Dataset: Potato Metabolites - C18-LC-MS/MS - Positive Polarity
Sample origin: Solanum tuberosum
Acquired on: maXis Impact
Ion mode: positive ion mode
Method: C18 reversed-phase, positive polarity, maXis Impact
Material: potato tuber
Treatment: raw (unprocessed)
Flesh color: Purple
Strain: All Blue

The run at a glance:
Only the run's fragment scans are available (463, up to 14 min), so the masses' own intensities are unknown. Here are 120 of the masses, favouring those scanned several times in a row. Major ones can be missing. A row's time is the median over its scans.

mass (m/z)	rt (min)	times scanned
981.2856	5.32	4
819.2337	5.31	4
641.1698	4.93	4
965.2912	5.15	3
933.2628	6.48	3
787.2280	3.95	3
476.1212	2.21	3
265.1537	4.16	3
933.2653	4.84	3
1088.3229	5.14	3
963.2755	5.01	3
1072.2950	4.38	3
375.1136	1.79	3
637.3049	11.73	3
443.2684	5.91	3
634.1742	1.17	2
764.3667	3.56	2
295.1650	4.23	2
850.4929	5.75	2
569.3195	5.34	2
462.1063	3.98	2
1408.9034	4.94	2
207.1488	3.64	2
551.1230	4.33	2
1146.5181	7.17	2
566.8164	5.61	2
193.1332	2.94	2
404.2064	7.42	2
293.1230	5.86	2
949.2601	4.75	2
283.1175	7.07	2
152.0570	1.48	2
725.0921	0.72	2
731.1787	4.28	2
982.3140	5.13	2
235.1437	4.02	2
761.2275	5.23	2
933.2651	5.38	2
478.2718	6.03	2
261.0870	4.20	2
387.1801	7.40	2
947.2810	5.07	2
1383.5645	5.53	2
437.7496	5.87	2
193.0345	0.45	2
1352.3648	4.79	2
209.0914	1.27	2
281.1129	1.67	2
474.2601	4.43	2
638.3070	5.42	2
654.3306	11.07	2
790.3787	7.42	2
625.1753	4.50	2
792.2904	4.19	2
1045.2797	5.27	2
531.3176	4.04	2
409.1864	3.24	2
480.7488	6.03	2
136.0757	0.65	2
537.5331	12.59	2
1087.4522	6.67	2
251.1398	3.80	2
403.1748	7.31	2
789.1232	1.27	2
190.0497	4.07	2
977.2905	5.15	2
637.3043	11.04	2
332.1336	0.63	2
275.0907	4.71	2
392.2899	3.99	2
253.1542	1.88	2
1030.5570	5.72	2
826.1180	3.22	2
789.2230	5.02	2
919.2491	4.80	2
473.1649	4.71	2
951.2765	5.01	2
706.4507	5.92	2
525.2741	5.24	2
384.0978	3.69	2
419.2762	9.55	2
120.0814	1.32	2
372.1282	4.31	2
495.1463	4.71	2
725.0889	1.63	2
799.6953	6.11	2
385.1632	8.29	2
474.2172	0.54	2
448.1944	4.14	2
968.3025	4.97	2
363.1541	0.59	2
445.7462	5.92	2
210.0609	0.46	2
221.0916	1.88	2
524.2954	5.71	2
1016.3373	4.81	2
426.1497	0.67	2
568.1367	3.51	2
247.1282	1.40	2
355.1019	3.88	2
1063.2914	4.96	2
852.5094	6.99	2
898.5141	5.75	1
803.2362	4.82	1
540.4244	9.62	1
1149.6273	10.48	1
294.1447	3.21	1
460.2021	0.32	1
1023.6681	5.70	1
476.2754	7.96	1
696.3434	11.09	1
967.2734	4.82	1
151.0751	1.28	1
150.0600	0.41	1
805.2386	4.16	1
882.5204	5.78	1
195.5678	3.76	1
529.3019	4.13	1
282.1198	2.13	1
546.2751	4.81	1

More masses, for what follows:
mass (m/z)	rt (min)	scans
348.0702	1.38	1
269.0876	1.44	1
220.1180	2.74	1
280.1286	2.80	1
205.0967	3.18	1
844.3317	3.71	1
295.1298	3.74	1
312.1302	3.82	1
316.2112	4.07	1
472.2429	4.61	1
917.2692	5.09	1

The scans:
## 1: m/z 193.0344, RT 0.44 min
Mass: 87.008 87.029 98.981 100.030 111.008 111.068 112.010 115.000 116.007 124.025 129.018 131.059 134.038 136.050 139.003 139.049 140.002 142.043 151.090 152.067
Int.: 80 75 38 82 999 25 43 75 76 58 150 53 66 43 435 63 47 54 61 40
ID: [M+H]+ of C6H8O7, probably Citric acid, O=C(O)CC(O)(CC(=O)O)C(=O)O. This scan alone may not settle the call. Estimated probability 0.81.
Peak formulas, by exact mass:
87.008: C3H3O3+
111.008: C5H3O3+
129.018: C5H5O4+ (CH2O2 + H2O lost)
Candidates for C6H8O7 [M+H]+, with the chance of each:
0.81 Citric acid, O=C(O)CC(O)(CC(=O)O)C(=O)O
0.19 not listed

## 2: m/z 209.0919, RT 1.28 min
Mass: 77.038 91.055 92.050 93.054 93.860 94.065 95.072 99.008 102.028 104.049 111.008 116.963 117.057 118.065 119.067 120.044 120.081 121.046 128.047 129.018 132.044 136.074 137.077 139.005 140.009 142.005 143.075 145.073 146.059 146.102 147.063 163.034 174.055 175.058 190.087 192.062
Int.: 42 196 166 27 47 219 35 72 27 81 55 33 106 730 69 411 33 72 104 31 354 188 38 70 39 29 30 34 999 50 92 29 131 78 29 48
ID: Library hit: Kynurenine; C10H12N2O3; [M+H]+; Nc1ccccc1C(=O)CC(N)C(=O)O.
Peak formulas, by exact mass:
91.055: C7H7+
92.050: C6H6N+
94.065: C6H8N+
99.008: C4H3O3+
104.049: C7H6N+
117.057: C8H7N+•
118.065: C8H8N+ (C2H5NO3 lost)
120.044: C7H6NO+ (C3H7NO2 lost)
132.044: C8H6NO+ (C2H7NO2 lost)
146.059: C9H8NO+ (CH5NO2 lost)
174.055: C10H8NO2+ (H2O + NH3 lost)

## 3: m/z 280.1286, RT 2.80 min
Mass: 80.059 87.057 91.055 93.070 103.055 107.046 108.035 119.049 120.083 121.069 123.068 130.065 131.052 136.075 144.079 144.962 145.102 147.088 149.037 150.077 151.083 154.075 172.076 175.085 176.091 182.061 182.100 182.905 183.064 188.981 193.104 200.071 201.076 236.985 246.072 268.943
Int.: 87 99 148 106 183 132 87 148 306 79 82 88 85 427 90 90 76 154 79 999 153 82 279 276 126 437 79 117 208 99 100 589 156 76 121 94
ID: [M+H]+ of C13H17N3O4; a weak lead is asparaginyl-phenylalanine, NC(=O)CC(N)C(=O)NC(Cc1ccccc1)C(=O)O or something close to it. This scan alone may not settle the call. Estimated probability 0.68.
Peak formulas, by exact mass:
91.055: C7H7+
93.070: C7H9+
103.055: C8H7+
107.046: C2H7N2O3+
119.049: C8H7O+
130.065: C9H8N+
136.075: C8H10NO+
145.102: C11H13+
150.077: C5H12NO4+
172.076: C11H10NO+
182.061: C12H8NO+
200.071: C12H10NO2+

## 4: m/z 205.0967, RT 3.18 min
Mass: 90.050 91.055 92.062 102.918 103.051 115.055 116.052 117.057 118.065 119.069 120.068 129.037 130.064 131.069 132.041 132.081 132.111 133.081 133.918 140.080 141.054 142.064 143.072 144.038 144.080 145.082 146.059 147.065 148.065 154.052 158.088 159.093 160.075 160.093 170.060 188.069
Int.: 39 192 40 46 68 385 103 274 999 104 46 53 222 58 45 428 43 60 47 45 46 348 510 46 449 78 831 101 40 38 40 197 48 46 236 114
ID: [M+H]+ of C11H12N2O2, probably Tryptophan, NC(Cc1c[nH]c2ccccc12)C(=O)O. Estimated probability 0.71.
Peak formulas, by exact mass:
91.055: C7H7+
117.057: C8H7N+•
118.065: C8H8N+ (C3H5NO2 lost)
130.064: C9H8N+ indolylmethyl (quinolinium)
132.081: C9H10N+ (C2H3NO2 lost)
144.080: C10H10N+ (CH3NO2 lost)
146.059: C9H8NO+ (C2H5NO lost)
160.075: C10H10NO+ (CH3NO lost)
170.060: C11H8NO+ (H2O + NH3 lost)
Candidates for C11H12N2O2 [M+H]+, with the chance of each:
0.71 Tryptophan, NC(Cc1c[nH]c2ccccc12)C(=O)O
0.29 not listed

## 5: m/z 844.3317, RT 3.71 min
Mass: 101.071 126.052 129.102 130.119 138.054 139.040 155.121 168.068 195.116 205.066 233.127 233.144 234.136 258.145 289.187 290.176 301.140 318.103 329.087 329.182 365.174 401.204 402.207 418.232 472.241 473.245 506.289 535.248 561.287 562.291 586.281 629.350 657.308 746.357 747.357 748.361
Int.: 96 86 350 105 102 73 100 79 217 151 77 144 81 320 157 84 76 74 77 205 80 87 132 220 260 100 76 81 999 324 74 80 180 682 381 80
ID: Likely CC(=O)NC1C(OP(=O)(O)O)OC(CO)C(O)C1OC(C)C(=O)NC(C)C(=O)NC(CCC(=O)NC(CCCCN)C(=O)NC(C)C(=O)NC(C)C(=O)O)C(=O)O or a close isomer (C31H54N7O18P, [M+H]+). Estimated probability 0.73.
Peak formulas, by exact mass:
101.071: C4H9N2O+
129.102: C6H13N2O+
195.116: C15H15+
289.187: C12H25N4O4+
746.357: C31H52N7O14+ (H3PO4 lost)

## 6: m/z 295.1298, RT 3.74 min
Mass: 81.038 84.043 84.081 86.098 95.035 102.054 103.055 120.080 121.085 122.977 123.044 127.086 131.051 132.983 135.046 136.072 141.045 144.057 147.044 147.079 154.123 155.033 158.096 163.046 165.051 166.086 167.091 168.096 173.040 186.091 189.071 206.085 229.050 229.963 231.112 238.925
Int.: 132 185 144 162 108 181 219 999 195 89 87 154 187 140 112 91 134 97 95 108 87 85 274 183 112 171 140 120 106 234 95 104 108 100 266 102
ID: Tentatively Glutamylphenylalanine, NC(CCC(=O)NC(Cc1ccccc1)C(=O)O)C(=O)O (C14H18N2O5, [M+H]+). Estimated probability 0.56.
Peak formulas, by exact mass:
84.043: C4H6NO+
84.081: C5H10N+
95.035: C2H7O4+
102.054: C4H8NO2+
120.080: C8H10N+
123.044: C7H7O2+
127.086: C6H11N2O+
141.045: C9H5N2+
147.044: C9H7O2+
147.079: C10H11O+
155.033: C7H7O4+
158.096: C11H12N+
165.051: C4H9N2O5+
166.086: C9H12NO2+
167.091: C6H15O5+
186.091: C12H12NO+
231.112: C13H15N2O2+ (CH2O2 + H2O lost)
Candidates for C14H18N2O5 [M+H]+, with the chance of each:
0.56 Glutamylphenylalanine, NC(CCC(=O)NC(Cc1ccccc1)C(=O)O)C(=O)O
0.44 not listed

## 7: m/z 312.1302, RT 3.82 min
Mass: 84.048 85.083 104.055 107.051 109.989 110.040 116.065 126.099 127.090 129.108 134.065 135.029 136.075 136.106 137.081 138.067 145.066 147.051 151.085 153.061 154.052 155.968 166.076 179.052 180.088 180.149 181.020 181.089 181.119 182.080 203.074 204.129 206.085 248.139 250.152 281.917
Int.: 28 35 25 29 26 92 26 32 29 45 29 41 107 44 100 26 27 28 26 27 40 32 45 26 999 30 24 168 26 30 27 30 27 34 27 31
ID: Tentatively N2,N2-Dimethylguanosine, CN(C)c1nc2c(ncn2C2OC(CO)C(O)C2O)c(=O)[nH]1 (C12H17N5O5, [M+H]+). Estimated probability 0.56.
Peak formulas, by exact mass:
136.075: C8H10NO+
137.081: C5H13O4+
180.088: C7H10N5O+
Candidates for C12H17N5O5 [M+H]+, with the chance of each:
0.56 N2,N2-Dimethylguanosine, CN(C)c1nc2c(ncn2C2OC(CO)C(O)C2O)c(=O)[nH]1
0.44 not listed

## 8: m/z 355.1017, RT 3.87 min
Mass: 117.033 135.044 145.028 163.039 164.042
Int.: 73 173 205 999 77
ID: Chlorogenic Acid, C16H18O9, [M+H]+, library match (level 2). SMILES OC(=O)C1(O)CC(O)C(O)C(OC(=O)C=Cc2ccc(O)c(O)c2)C1 The spectrum does not separate it from Cryptochlorogenic acid (O=C(C=Cc1ccc(O)c(O)c1)OC1C(O)CC(O)(C(=O)O)CC1O).
Peak formulas, by exact mass:
117.033: C8H5O+
135.044: C8H7O2+
145.028: C9H5O2+
163.039: C9H7O3+

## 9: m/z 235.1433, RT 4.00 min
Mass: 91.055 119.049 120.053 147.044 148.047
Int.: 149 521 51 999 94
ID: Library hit: Coumaroyl putrescin; C13H18N2O2; [M+H]+; NCCCCNC(=O)C=Cc1ccc(O)cc1.
Peak formulas, by exact mass:
91.055: C7H7+ benzyl/tropylium
119.049: C8H7O+
147.044: C9H7O2+ coumaroyl acylium

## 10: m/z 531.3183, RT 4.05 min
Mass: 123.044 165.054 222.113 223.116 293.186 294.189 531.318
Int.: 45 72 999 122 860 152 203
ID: [M+H]+ of C28H42N4O6, probably Kukoamine A, O=C(CCc1ccc(O)c(O)c1)NCCCNCCCCNCCCNC(=O)CCc1ccc(O)c(O)c1. Estimated probability 0.80.
Peak formulas, by exact mass:
123.044: C7H7O2+
165.054: C9H9O3+
222.113: C12H16NO3+
293.186: C16H25N2O3+
531.318: C28H43N4O6+ precursor
Candidates for C28H42N4O6 [M+H]+, with the chance of each:
0.80 Kukoamine A, O=C(CCc1ccc(O)c(O)c1)NCCCNCCCCNCCCNC(=O)CCc1ccc(O)c(O)c1
0.14 Kukoamine B, NCCCN(CCCCNCCCNC(=O)CCc1ccc(O)c(O)c1)C(=O)CCc1ccc(O)c(O)c1
0.06 not listed

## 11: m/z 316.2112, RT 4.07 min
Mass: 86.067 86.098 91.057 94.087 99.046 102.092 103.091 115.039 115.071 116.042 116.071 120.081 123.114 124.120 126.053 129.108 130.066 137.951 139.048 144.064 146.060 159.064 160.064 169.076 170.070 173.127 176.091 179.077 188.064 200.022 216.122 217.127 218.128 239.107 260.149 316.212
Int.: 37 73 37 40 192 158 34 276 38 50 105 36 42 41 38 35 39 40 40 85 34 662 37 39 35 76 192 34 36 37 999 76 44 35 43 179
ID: Tentatively COC(=O)CCC(=O)OCCN1C(C)(C)CC(O)CC1(C)C (C16H29NO5, [M+H]+). Estimated probability 0.59.
Peak formulas, by exact mass:
102.092: C5H12NO+
115.039: C5H7O3+
116.071: C5H10NO2+
159.064: C7H11O4+
176.091: C7H14NO4+
216.122: C10H18NO4+
260.149: C12H22NO5+ (C4H8 lost)
316.212: C16H30NO5+ precursor
Candidates for C16H29NO5 [M+H]+, with the chance of each:
0.59 COC(=O)CCC(=O)OCCN1C(C)(C)CC(O)CC1(C)C
0.14 C=C(CC(=O)OC)OOCCN1C(C)(C)CC(O)CC1(C)C
0.27 not listed

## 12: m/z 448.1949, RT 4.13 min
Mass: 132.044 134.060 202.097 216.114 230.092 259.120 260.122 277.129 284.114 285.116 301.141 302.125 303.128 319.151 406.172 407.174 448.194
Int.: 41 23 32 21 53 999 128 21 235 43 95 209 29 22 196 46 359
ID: Tentatively NC1=NC2NCC(CNc3ccc(C(=O)NC(CCC(=O)O)C(=O)O)cc3)NC2C(=O)N1 (C19H25N7O6, [M+H]+). Estimated probability 0.59.
Peak formulas, by exact mass:
132.044: C8H6NO+
230.092: C12H12N3O2+
259.120: C13H15N4O2+
302.125: C14H16N5O3+
406.172: C18H24N5O6+ (CH2N2 lost)
448.194: C19H26N7O6+ precursor
Candidates for C19H25N7O6 [M+H]+, with the chance of each:
0.59 NC1=NC2NCC(CNc3ccc(C(=O)NC(CCC(=O)O)C(=O)O)cc3)NC2C(=O)N1
0.41 not listed

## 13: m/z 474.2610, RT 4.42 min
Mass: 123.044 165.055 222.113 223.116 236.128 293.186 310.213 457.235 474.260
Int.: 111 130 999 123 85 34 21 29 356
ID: [M+H]+ of C25H35N3O6, probably Di-dihydrocaffeoyl spermidine, O=C(CCc1ccc(O)c(O)c1)NCCCCNCCCNC(=O)CCc1ccc(O)c(O)c1. Estimated probability 0.81.
Peak formulas, by exact mass:
123.044: C7H7O2+
165.055: C9H9O3+
222.113: C12H16NO3+
236.128: C13H18NO3+
474.260: C25H36N3O6+ precursor
Candidates for C25H35N3O6 [M+H]+, with the chance of each:
0.81 Di-dihydrocaffeoyl spermidine, O=C(CCc1ccc(O)c(O)c1)NCCCCNCCCNC(=O)CCc1ccc(O)c(O)c1
0.06 NCCCCN(CCCNC(=O)CCc1ccc(O)c(O)c1)C(=O)CCc1ccc(O)c(O)c1
0.03 NCCCNCCCCN(C(=O)CCc1ccc(O)c(O)c1)C(=O)CCc1ccc(O)c(O)c1
0.03 NCCCN(CCCCNC(=O)CCc1ccc(O)c(O)c1)C(=O)CCc1ccc(O)c(O)c1
0.07 not listed

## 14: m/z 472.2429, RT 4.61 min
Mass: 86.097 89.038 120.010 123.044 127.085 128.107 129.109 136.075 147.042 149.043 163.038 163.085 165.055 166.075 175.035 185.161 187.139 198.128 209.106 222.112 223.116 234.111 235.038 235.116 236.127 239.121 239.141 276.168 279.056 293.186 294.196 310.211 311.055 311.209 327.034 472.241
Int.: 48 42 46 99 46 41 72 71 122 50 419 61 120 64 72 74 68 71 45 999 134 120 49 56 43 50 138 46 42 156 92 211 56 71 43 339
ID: Tentatively O=C(C=Cc1ccc(O)c(O)c1)NCCCCNCCCNC(=O)CCc1ccc(O)c(O)c1 (C25H33N3O6, [M+H]+). Estimated probability 0.57.
Peak formulas, by exact mass:
86.097: C5H12N+
89.038: C7H5+
123.044: C7H7O2+
128.107: C7H14NO+
136.075: C8H10NO+
147.042: C7H5N3O+•
163.038: C9H7O3+
165.055: C9H9O3+
175.035: C5H7N2O5+
198.128: C14H16N+
209.106: C14H13N2+
222.112: C12H16NO3+
234.111: C13H16NO3+
236.127: C13H18NO3+
239.141: C15H17N3+•
293.186: C16H25N2O3+
294.196: C19H24N3+
310.211: C16H28N3O3+
472.241: C25H34N3O6+ precursor
Candidates for C25H33N3O6 [M+H]+, with the chance of each:
0.57 O=C(C=Cc1ccc(O)c(O)c1)NCCCCNCCCNC(=O)CCc1ccc(O)c(O)c1
0.43 not listed

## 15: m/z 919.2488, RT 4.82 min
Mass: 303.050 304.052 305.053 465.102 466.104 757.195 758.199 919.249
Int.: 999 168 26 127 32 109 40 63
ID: [M]+ of C42H47O23; a weak lead is Delphinidin-3-coumaroyl rutinoside-5-glucoside, CC1OC(OCC2OC(Oc3cc4c(OC5OC(CO)C(O)C(O)C5O)cc(O)cc4[o+]c3-c3cc(O)c(O)c(O)c3)C(O)C(O)C2O)C(O)C(O)C1OC(=O)C=Cc1ccc(O)cc1 or something close to it. Estimated probability 0.54.
Peak formulas, by exact mass:
303.050: C15H11O7+
465.102: C21H21O12+
757.195: C36H37O18+
919.249: C42H47O23+ precursor

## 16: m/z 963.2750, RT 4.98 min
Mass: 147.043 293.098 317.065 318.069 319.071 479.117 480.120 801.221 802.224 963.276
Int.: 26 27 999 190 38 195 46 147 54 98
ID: [M]+ of C44H51O24; a weak lead is COc1cc(C=CC(=O)OC2C(C)OC(OCC3OC(Oc4cc5c(OC6OC(CO)C(O)C(O)C6O)cc(O)cc5[o+]c4-c4cc(O)c(O)c(OC)c4)C(O)C(O)C3O)C(O)C2O)ccc1O or something close to it. Estimated probability 0.53.
Peak formulas, by exact mass:
317.065: C16H13O7+
479.117: C22H23O12+
801.221: C38H41O19+
963.276: C44H51O24+ precursor
Candidates for C44H51O24 [M]+, with the chance of each:
0.33 COc1cc(C=CC(=O)OC2C(C)OC(OCC3OC(Oc4cc5c(OC6OC(CO)C(O)C(O)C6O)cc(O)cc5[o+]c4-c4cc(O)c(O)c(OC)c4)C(O)C(O)C3O)C(O)C2O)ccc1O
0.04 COc1ccc(C=CC(=O)OC2C(C)OC(OCC3OC(Oc4cc5c(OC6OC(CO)C(O)C(O)C6O)cc(O)cc5[o+]c4-c4cc(O)c(O)c(OC)c4)C(O)C(O)C3O)C(O)C2O)cc1O
0.04 COc1cc(C=CC(=O)OC2C(O)C(C)OC(OC3C(CO)OC(Oc4cc5c(OC6OC(CO)C(O)C(O)C6O)cc(O)cc5[o+]c4-c4cc(O)c(O)c(OC)c4)C(O)C3O)C2O)ccc1O
0.59 not listed

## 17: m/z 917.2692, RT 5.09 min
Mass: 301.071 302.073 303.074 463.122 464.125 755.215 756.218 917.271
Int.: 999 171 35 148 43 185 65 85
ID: [M]+ of C43H49O22; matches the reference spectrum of COc1cc(-c2[o+]c3cccc(OC4OC(CO)C(O)C(O)C4O)c3cc2OC2OC(COC3OC(C)C(OC(=O)C=Cc4ccc(O)cc4)C(O)C3O)C(O)C(O)C2O)cc(O)c1O. Stereochemistry is not determined.
Peak formulas, by exact mass:
301.071: C16H13O6+
463.122: C22H23O11+
755.215: C37H39O17+
917.271: C43H49O22+ precursor

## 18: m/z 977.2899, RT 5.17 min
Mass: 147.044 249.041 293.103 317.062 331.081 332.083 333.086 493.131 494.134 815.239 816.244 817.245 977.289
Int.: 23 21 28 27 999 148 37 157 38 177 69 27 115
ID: [M]+ of C45H53O24; a weak lead is COc1cc(C=CC(=O)OC2C(C)OC(OCC3OC(Oc4cc5c(OC6OC(CO)C(O)C(O)C6O)cc(O)cc5[o+]c4-c4cc(OC)c(O)c(OC)c4)C(O)C(O)C3O)C(O)C2O)ccc1O or something close to it. Estimated probability 0.52. Class: Flavonoids.
Peak formulas, by exact mass:
331.081: C17H15O7+
493.131: C23H25O12+
815.239: C39H43O19+
977.289: C45H53O24+ precursor

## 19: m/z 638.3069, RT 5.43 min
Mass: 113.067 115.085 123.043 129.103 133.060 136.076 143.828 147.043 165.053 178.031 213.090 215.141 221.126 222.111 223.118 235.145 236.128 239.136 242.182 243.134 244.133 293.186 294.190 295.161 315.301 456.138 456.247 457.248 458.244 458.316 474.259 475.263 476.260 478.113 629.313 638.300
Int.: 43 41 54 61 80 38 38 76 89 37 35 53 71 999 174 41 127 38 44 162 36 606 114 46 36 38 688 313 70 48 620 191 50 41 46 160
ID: Tentatively O=C(CCc1ccc(O)c(O)c1)NCCCCN(CCCNC(=O)CCc1ccc(O)c(O)c1)C(=O)CCc1ccc(O)c(O)c1 (C34H43N3O9, [M+H]+). Estimated probability 0.57.
Peak formulas, by exact mass:
133.060: C4H9N2O3+
222.111: C12H16NO3+
223.118: C9H19O6+
236.128: C13H18NO3+
243.134: C11H19N2O4+
293.186: C16H25N2O3+
456.247: C25H34N3O5+
458.244: C28H32N3O3+
458.316: C30H40N3O+
474.259: C25H36N3O6+
638.300: C34H44N3O9+ precursor
Candidates for C34H43N3O9 [M+H]+, with the chance of each:
0.57 O=C(CCc1ccc(O)c(O)c1)NCCCCN(CCCNC(=O)CCc1ccc(O)c(O)c1)C(=O)CCc1ccc(O)c(O)c1
0.43 not listed

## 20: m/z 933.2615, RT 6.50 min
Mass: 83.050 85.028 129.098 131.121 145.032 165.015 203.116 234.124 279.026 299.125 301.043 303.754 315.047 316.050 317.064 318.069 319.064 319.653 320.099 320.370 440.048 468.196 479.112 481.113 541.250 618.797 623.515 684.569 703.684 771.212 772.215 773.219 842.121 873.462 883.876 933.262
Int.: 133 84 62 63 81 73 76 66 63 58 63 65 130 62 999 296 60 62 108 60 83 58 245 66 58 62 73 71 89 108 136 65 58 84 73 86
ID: [M]+ of C43H49O23: Petunidin-3-coumaroyl rutinoside-5-glucoside, COc1cc(-c2[o+]c3cc(O)cc(OC4OC(CO)C(O)C(O)C4O)c3cc2OC2OC(COC3OC(C)C(OC(=O)C=Cc4ccc(O)cc4)C(O)C3O)C(O)C(O)C2O)cc(O)c1O, or an isomer much like it. Estimated probability 0.90.
Peak formulas, by exact mass:
85.028: C4H5O2+
317.064: C16H13O7+
319.064: C12H15O10+
479.112: C29H19O7+
481.113: C25H21O10+
771.212: C37H39O18+
933.262: C43H49O23+ precursor
Candidates for C43H49O23 [M]+, with the chance of each:
0.45 Petunidin-3-coumaroyl rutinoside-5-glucoside, COc1cc(-c2[o+]c3cc(O)cc(OC4OC(CO)C(O)C(O)C4O)c3cc2OC2OC(COC3OC(C)C(OC(=O)C=Cc4ccc(O)cc4)C(O)C3O)C(O)C(O)C2O)cc(O)c1O
0.08 COc1cc(-c2[o+]c3cc(O)cc(OC4OC(CO)C(O)C(O)C4O)c3cc2OC2OC(COC3OC(C)C(O)C(O)C3O)C(O)C(OC(=O)C=Cc3ccc(O)cc3)C2O)cc(O)c1O
0.05 COc1cc(-c2[o+]c3cc(O)cc(OC4OC(O)C(O)C(O)C4CO)c3cc2OC2OC(COC3OC(C)C(OC(=O)C=Cc4ccc(O)cc4)C(O)C3O)C(O)C(O)C2O)cc(O)c1O
0.42 not listed

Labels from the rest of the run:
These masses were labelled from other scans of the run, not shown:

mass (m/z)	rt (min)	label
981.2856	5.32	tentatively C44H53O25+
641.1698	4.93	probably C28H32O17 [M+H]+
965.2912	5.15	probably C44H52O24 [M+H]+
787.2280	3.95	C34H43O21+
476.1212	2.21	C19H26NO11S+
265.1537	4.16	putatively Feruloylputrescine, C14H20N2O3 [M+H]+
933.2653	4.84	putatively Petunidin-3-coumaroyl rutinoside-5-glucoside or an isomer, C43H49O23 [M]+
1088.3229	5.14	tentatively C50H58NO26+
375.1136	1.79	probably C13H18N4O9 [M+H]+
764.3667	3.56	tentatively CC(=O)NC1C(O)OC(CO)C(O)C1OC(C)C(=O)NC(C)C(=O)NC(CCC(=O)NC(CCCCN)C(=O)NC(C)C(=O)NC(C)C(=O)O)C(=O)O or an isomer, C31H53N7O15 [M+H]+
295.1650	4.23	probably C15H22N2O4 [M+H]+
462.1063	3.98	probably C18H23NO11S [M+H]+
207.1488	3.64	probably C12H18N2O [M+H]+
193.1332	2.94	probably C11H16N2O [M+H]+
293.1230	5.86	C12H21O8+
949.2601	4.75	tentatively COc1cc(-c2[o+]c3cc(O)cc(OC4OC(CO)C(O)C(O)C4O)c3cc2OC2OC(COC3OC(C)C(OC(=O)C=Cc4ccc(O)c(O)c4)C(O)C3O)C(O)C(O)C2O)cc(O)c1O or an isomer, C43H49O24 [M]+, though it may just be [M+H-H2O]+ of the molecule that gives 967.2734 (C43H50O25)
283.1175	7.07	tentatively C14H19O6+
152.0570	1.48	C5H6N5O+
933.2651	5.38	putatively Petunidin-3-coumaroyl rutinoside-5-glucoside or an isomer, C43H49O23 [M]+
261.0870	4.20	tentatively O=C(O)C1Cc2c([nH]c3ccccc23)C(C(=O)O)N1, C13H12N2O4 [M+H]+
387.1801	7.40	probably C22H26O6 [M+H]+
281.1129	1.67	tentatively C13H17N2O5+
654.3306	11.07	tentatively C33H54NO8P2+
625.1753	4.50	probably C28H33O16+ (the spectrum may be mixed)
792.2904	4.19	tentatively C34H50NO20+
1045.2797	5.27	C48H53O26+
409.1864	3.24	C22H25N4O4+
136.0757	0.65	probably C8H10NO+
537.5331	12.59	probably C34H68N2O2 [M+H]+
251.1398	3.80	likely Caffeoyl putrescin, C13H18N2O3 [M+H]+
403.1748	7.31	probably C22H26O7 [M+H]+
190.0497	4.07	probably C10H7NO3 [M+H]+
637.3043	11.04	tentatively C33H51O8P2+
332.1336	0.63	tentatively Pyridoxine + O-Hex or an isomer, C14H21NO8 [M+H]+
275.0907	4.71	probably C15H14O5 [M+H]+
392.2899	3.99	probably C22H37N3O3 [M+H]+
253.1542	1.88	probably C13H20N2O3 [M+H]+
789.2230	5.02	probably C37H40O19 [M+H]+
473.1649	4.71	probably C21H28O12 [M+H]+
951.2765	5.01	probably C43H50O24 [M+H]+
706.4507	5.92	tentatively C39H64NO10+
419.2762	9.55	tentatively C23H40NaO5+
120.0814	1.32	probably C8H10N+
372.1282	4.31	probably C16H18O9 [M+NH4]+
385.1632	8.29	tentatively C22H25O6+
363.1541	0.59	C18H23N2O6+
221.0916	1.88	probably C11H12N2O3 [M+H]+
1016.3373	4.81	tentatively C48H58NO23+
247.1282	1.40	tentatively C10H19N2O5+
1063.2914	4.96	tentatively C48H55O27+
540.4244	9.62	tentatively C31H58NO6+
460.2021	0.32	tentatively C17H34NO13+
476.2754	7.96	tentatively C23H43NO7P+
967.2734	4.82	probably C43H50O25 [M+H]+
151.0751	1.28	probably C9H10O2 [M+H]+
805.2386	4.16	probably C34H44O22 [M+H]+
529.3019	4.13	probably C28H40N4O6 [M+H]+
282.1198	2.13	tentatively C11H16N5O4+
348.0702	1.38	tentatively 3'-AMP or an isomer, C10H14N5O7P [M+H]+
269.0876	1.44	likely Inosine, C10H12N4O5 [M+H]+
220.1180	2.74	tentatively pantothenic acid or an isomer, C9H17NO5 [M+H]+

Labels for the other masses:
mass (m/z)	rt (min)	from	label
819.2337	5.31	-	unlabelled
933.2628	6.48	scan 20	Petunidin-3-coumaroyl rutinoside-5-glucoside or an isomer, C43H49O23 [M]+
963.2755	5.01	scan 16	tentatively COc1cc(C=CC(=O)OC2C(C)OC(OCC3OC(Oc4cc5c(OC6OC(CO)C(O)C(O)C6O)cc(O)cc5[o+]c4-c4cc(O)c(O)c(OC)c4)C(O)C(O)C3O)C(O)C2O)ccc1O or an isomer, C44H51O24 [M]+
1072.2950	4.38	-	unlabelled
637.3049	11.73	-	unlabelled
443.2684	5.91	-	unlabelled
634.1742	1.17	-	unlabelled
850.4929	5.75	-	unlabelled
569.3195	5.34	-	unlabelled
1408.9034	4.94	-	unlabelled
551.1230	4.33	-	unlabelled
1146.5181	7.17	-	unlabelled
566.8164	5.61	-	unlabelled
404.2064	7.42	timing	probably [M+NH4]+ of the molecule that gives 387.1801 (C22H26O6)
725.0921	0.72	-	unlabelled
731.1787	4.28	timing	probably [2M+Na]+ of the molecule that gives 372.1282 (C16H18O9)
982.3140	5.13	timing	probably [M+NH4]+ of the molecule that gives 965.2912 (C44H52O24)
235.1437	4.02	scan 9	putatively Coumaroyl putrescin, C13H18N2O2 [M+H]+
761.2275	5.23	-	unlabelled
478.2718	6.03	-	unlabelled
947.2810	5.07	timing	probably [M+H-H2O]+ of the molecule that gives 965.2912 (C44H52O24)
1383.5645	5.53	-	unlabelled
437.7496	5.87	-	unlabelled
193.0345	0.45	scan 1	likely Citric acid, C6H8O7 [M+H]+
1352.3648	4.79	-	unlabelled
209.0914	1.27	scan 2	putatively Kynurenine, C10H12N2O3 [M+H]+
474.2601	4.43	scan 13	likely Di-dihydrocaffeoyl spermidine, C25H35N3O6 [M+H]+
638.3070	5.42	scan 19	tentatively O=C(CCc1ccc(O)c(O)c1)NCCCCN(CCCNC(=O)CCc1ccc(O)c(O)c1)C(=O)CCc1ccc(O)c(O)c1, C34H43N3O9 [M+H]+
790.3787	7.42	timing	probably [2M+NH4]+ of the molecule that gives 387.1801 (C22H26O6)
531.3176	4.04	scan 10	likely Kukoamine A, C28H42N4O6 [M+H]+
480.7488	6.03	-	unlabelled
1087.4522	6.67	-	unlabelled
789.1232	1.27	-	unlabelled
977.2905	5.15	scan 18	tentatively COc1cc(C=CC(=O)OC2C(C)OC(OCC3OC(Oc4cc5c(OC6OC(CO)C(O)C(O)C6O)cc(O)cc5[o+]c4-c4cc(OC)c(O)c(OC)c4)C(O)C(O)C3O)C(O)C2O)ccc1O or an isomer, C45H53O24 [M]+
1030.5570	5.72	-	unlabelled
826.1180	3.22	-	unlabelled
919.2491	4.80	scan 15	tentatively Delphinidin-3-coumaroyl rutinoside-5-glucoside or an isomer, C42H47O23 [M]+
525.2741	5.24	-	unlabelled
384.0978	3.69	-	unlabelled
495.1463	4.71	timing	probably [M+Na]+ of the molecule that gives 473.1649 (C21H28O12)
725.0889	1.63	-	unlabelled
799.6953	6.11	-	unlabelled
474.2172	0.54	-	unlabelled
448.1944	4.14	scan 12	tentatively NC1=NC2NCC(CNc3ccc(C(=O)NC(CCC(=O)O)C(=O)O)cc3)NC2C(=O)N1, C19H25N7O6 [M+H]+
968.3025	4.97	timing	probably [M+NH4]+ of the molecule that gives 951.2765 (C43H50O24)
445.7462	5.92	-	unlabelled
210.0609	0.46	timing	probably [M+NH4]+ of the molecule that gives 193.0345 (likely Citric acid)
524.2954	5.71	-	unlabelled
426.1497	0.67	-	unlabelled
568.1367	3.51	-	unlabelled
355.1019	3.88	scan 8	putatively Chlorogenic Acid or an isomer, C16H18O9 [M+H]+
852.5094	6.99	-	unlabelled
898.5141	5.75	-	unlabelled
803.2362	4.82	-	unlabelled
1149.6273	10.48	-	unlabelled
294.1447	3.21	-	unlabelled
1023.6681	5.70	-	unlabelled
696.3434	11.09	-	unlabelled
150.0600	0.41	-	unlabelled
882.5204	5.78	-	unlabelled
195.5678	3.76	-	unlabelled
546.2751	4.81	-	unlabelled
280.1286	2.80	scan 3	tentatively asparaginyl-phenylalanine or an isomer, C13H17N3O4 [M+H]+
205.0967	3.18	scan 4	likely Tryptophan, C11H12N2O2 [M+H]+
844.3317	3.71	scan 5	likely CC(=O)NC1C(OP(=O)(O)O)OC(CO)C(O)C1OC(C)C(=O)NC(C)C(=O)NC(CCC(=O)NC(CCCCN)C(=O)NC(C)C(=O)NC(C)C(=O)O)C(=O)O or an isomer, C31H54N7O18P [M+H]+
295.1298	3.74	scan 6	tentatively Glutamylphenylalanine, C14H18N2O5 [M+H]+
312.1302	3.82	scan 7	tentatively N2,N2-Dimethylguanosine, C12H17N5O5 [M+H]+
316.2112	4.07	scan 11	tentatively COC(=O)CCC(=O)OCCN1C(C)(C)CC(O)CC1(C)C, C16H29NO5 [M+H]+, usually a lab contaminant
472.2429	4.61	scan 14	tentatively O=C(C=Cc1ccc(O)c(O)c1)NCCCCNCCCNC(=O)CCc1ccc(O)c(O)c1, C25H33N3O6 [M+H]+
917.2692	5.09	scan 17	putatively COc1cc(-c2[o+]c3cccc(OC4OC(CO)C(O)C(O)C4O)c3cc2OC2OC(COC3OC(C)C(OC(=O)C=Cc4ccc(O)cc4)C(O)C3O)C(O)C(O)C2O)cc(O)c1O or an isomer, C43H49O22 [M]+

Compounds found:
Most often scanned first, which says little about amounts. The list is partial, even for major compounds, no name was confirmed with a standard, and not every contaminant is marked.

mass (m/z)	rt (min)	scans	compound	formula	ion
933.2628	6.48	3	Petunidin-3-coumaroyl rutinoside-5-glucoside or an isomer	C43H49O23	[M]+
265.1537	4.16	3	putatively Feruloylputrescine	C14H20N2O3	[M+H]+
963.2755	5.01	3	tentatively COc1cc(C=CC(=O)OC2C(C)OC(OCC3OC(Oc4cc5c(OC6OC(CO)C(O)C(O)C6O)cc(O)cc5[o+]c4-c4cc(O)c(O)c(OC)c4)C(O)C(O)C3O)C(O)C2O)ccc1O or an isomer	C44H51O24	[M]+
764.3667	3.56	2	tentatively CC(=O)NC1C(O)OC(CO)C(O)C1OC(C)C(=O)NC(C)C(=O)NC(CCC(=O)NC(CCCCN)C(=O)NC(C)C(=O)NC(C)C(=O)O)C(=O)O or an isomer	C31H53N7O15	[M+H]+
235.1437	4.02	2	putatively Coumaroyl putrescin	C13H18N2O2	[M+H]+
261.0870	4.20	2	tentatively O=C(O)C1Cc2c([nH]c3ccccc23)C(C(=O)O)N1	C13H12N2O4	[M+H]+
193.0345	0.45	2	likely Citric acid	C6H8O7	[M+H]+
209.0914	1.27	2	putatively Kynurenine	C10H12N2O3	[M+H]+
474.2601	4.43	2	likely Di-dihydrocaffeoyl spermidine	C25H35N3O6	[M+H]+
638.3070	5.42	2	tentatively O=C(CCc1ccc(O)c(O)c1)NCCCCN(CCCNC(=O)CCc1ccc(O)c(O)c1)C(=O)CCc1ccc(O)c(O)c1	C34H43N3O9	[M+H]+
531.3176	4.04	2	likely Kukoamine A	C28H42N4O6	[M+H]+
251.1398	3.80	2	likely Caffeoyl putrescin	C13H18N2O3	[M+H]+
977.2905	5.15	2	tentatively COc1cc(C=CC(=O)OC2C(C)OC(OCC3OC(Oc4cc5c(OC6OC(CO)C(O)C(O)C6O)cc(O)cc5[o+]c4-c4cc(OC)c(O)c(OC)c4)C(O)C(O)C3O)C(O)C2O)ccc1O or an isomer	C45H53O24	[M]+
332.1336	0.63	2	tentatively Pyridoxine + O-Hex or an isomer	C14H21NO8	[M+H]+
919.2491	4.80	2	tentatively Delphinidin-3-coumaroyl rutinoside-5-glucoside or an isomer	C42H47O23	[M]+
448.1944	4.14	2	tentatively NC1=NC2NCC(CNc3ccc(C(=O)NC(CCC(=O)O)C(=O)O)cc3)NC2C(=O)N1	C19H25N7O6	[M+H]+
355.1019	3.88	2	putatively Chlorogenic Acid or an isomer	C16H18O9	[M+H]+
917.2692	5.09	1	putatively COc1cc(-c2[o+]c3cccc(OC4OC(CO)C(O)C(O)C4O)c3cc2OC2OC(COC3OC(C)C(OC(=O)C=Cc4ccc(O)cc4)C(O)C3O)C(O)C(O)C2O)cc(O)c1O or an isomer	C43H49O22	[M]+
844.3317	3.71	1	likely CC(=O)NC1C(OP(=O)(O)O)OC(CO)C(O)C1OC(C)C(=O)NC(C)C(=O)NC(CCC(=O)NC(CCCCN)C(=O)NC(C)C(=O)NC(C)C(=O)O)C(=O)O or an isomer	C31H54N7O18P	[M+H]+
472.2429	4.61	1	tentatively O=C(C=Cc1ccc(O)c(O)c1)NCCCCNCCCNC(=O)CCc1ccc(O)c(O)c1	C25H33N3O6	[M+H]+
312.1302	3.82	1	tentatively N2,N2-Dimethylguanosine	C12H17N5O5	[M+H]+
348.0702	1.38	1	tentatively 3'-AMP or an isomer	C10H14N5O7P	[M+H]+
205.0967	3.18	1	likely Tryptophan	C11H12N2O2	[M+H]+
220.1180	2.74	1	tentatively pantothenic acid or an isomer	C9H17NO5	[M+H]+
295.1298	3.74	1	tentatively Glutamylphenylalanine	C14H18N2O5	[M+H]+
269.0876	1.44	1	likely Inosine	C10H12N4O5	[M+H]+
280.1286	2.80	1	tentatively asparaginyl-phenylalanine or an isomer	C13H17N3O4	[M+H]+
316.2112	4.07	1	tentatively COC(=O)CCC(=O)OCCN1C(C)(C)CC(O)CC1(C)C, usually a lab contaminant	C16H29NO5	[M+H]+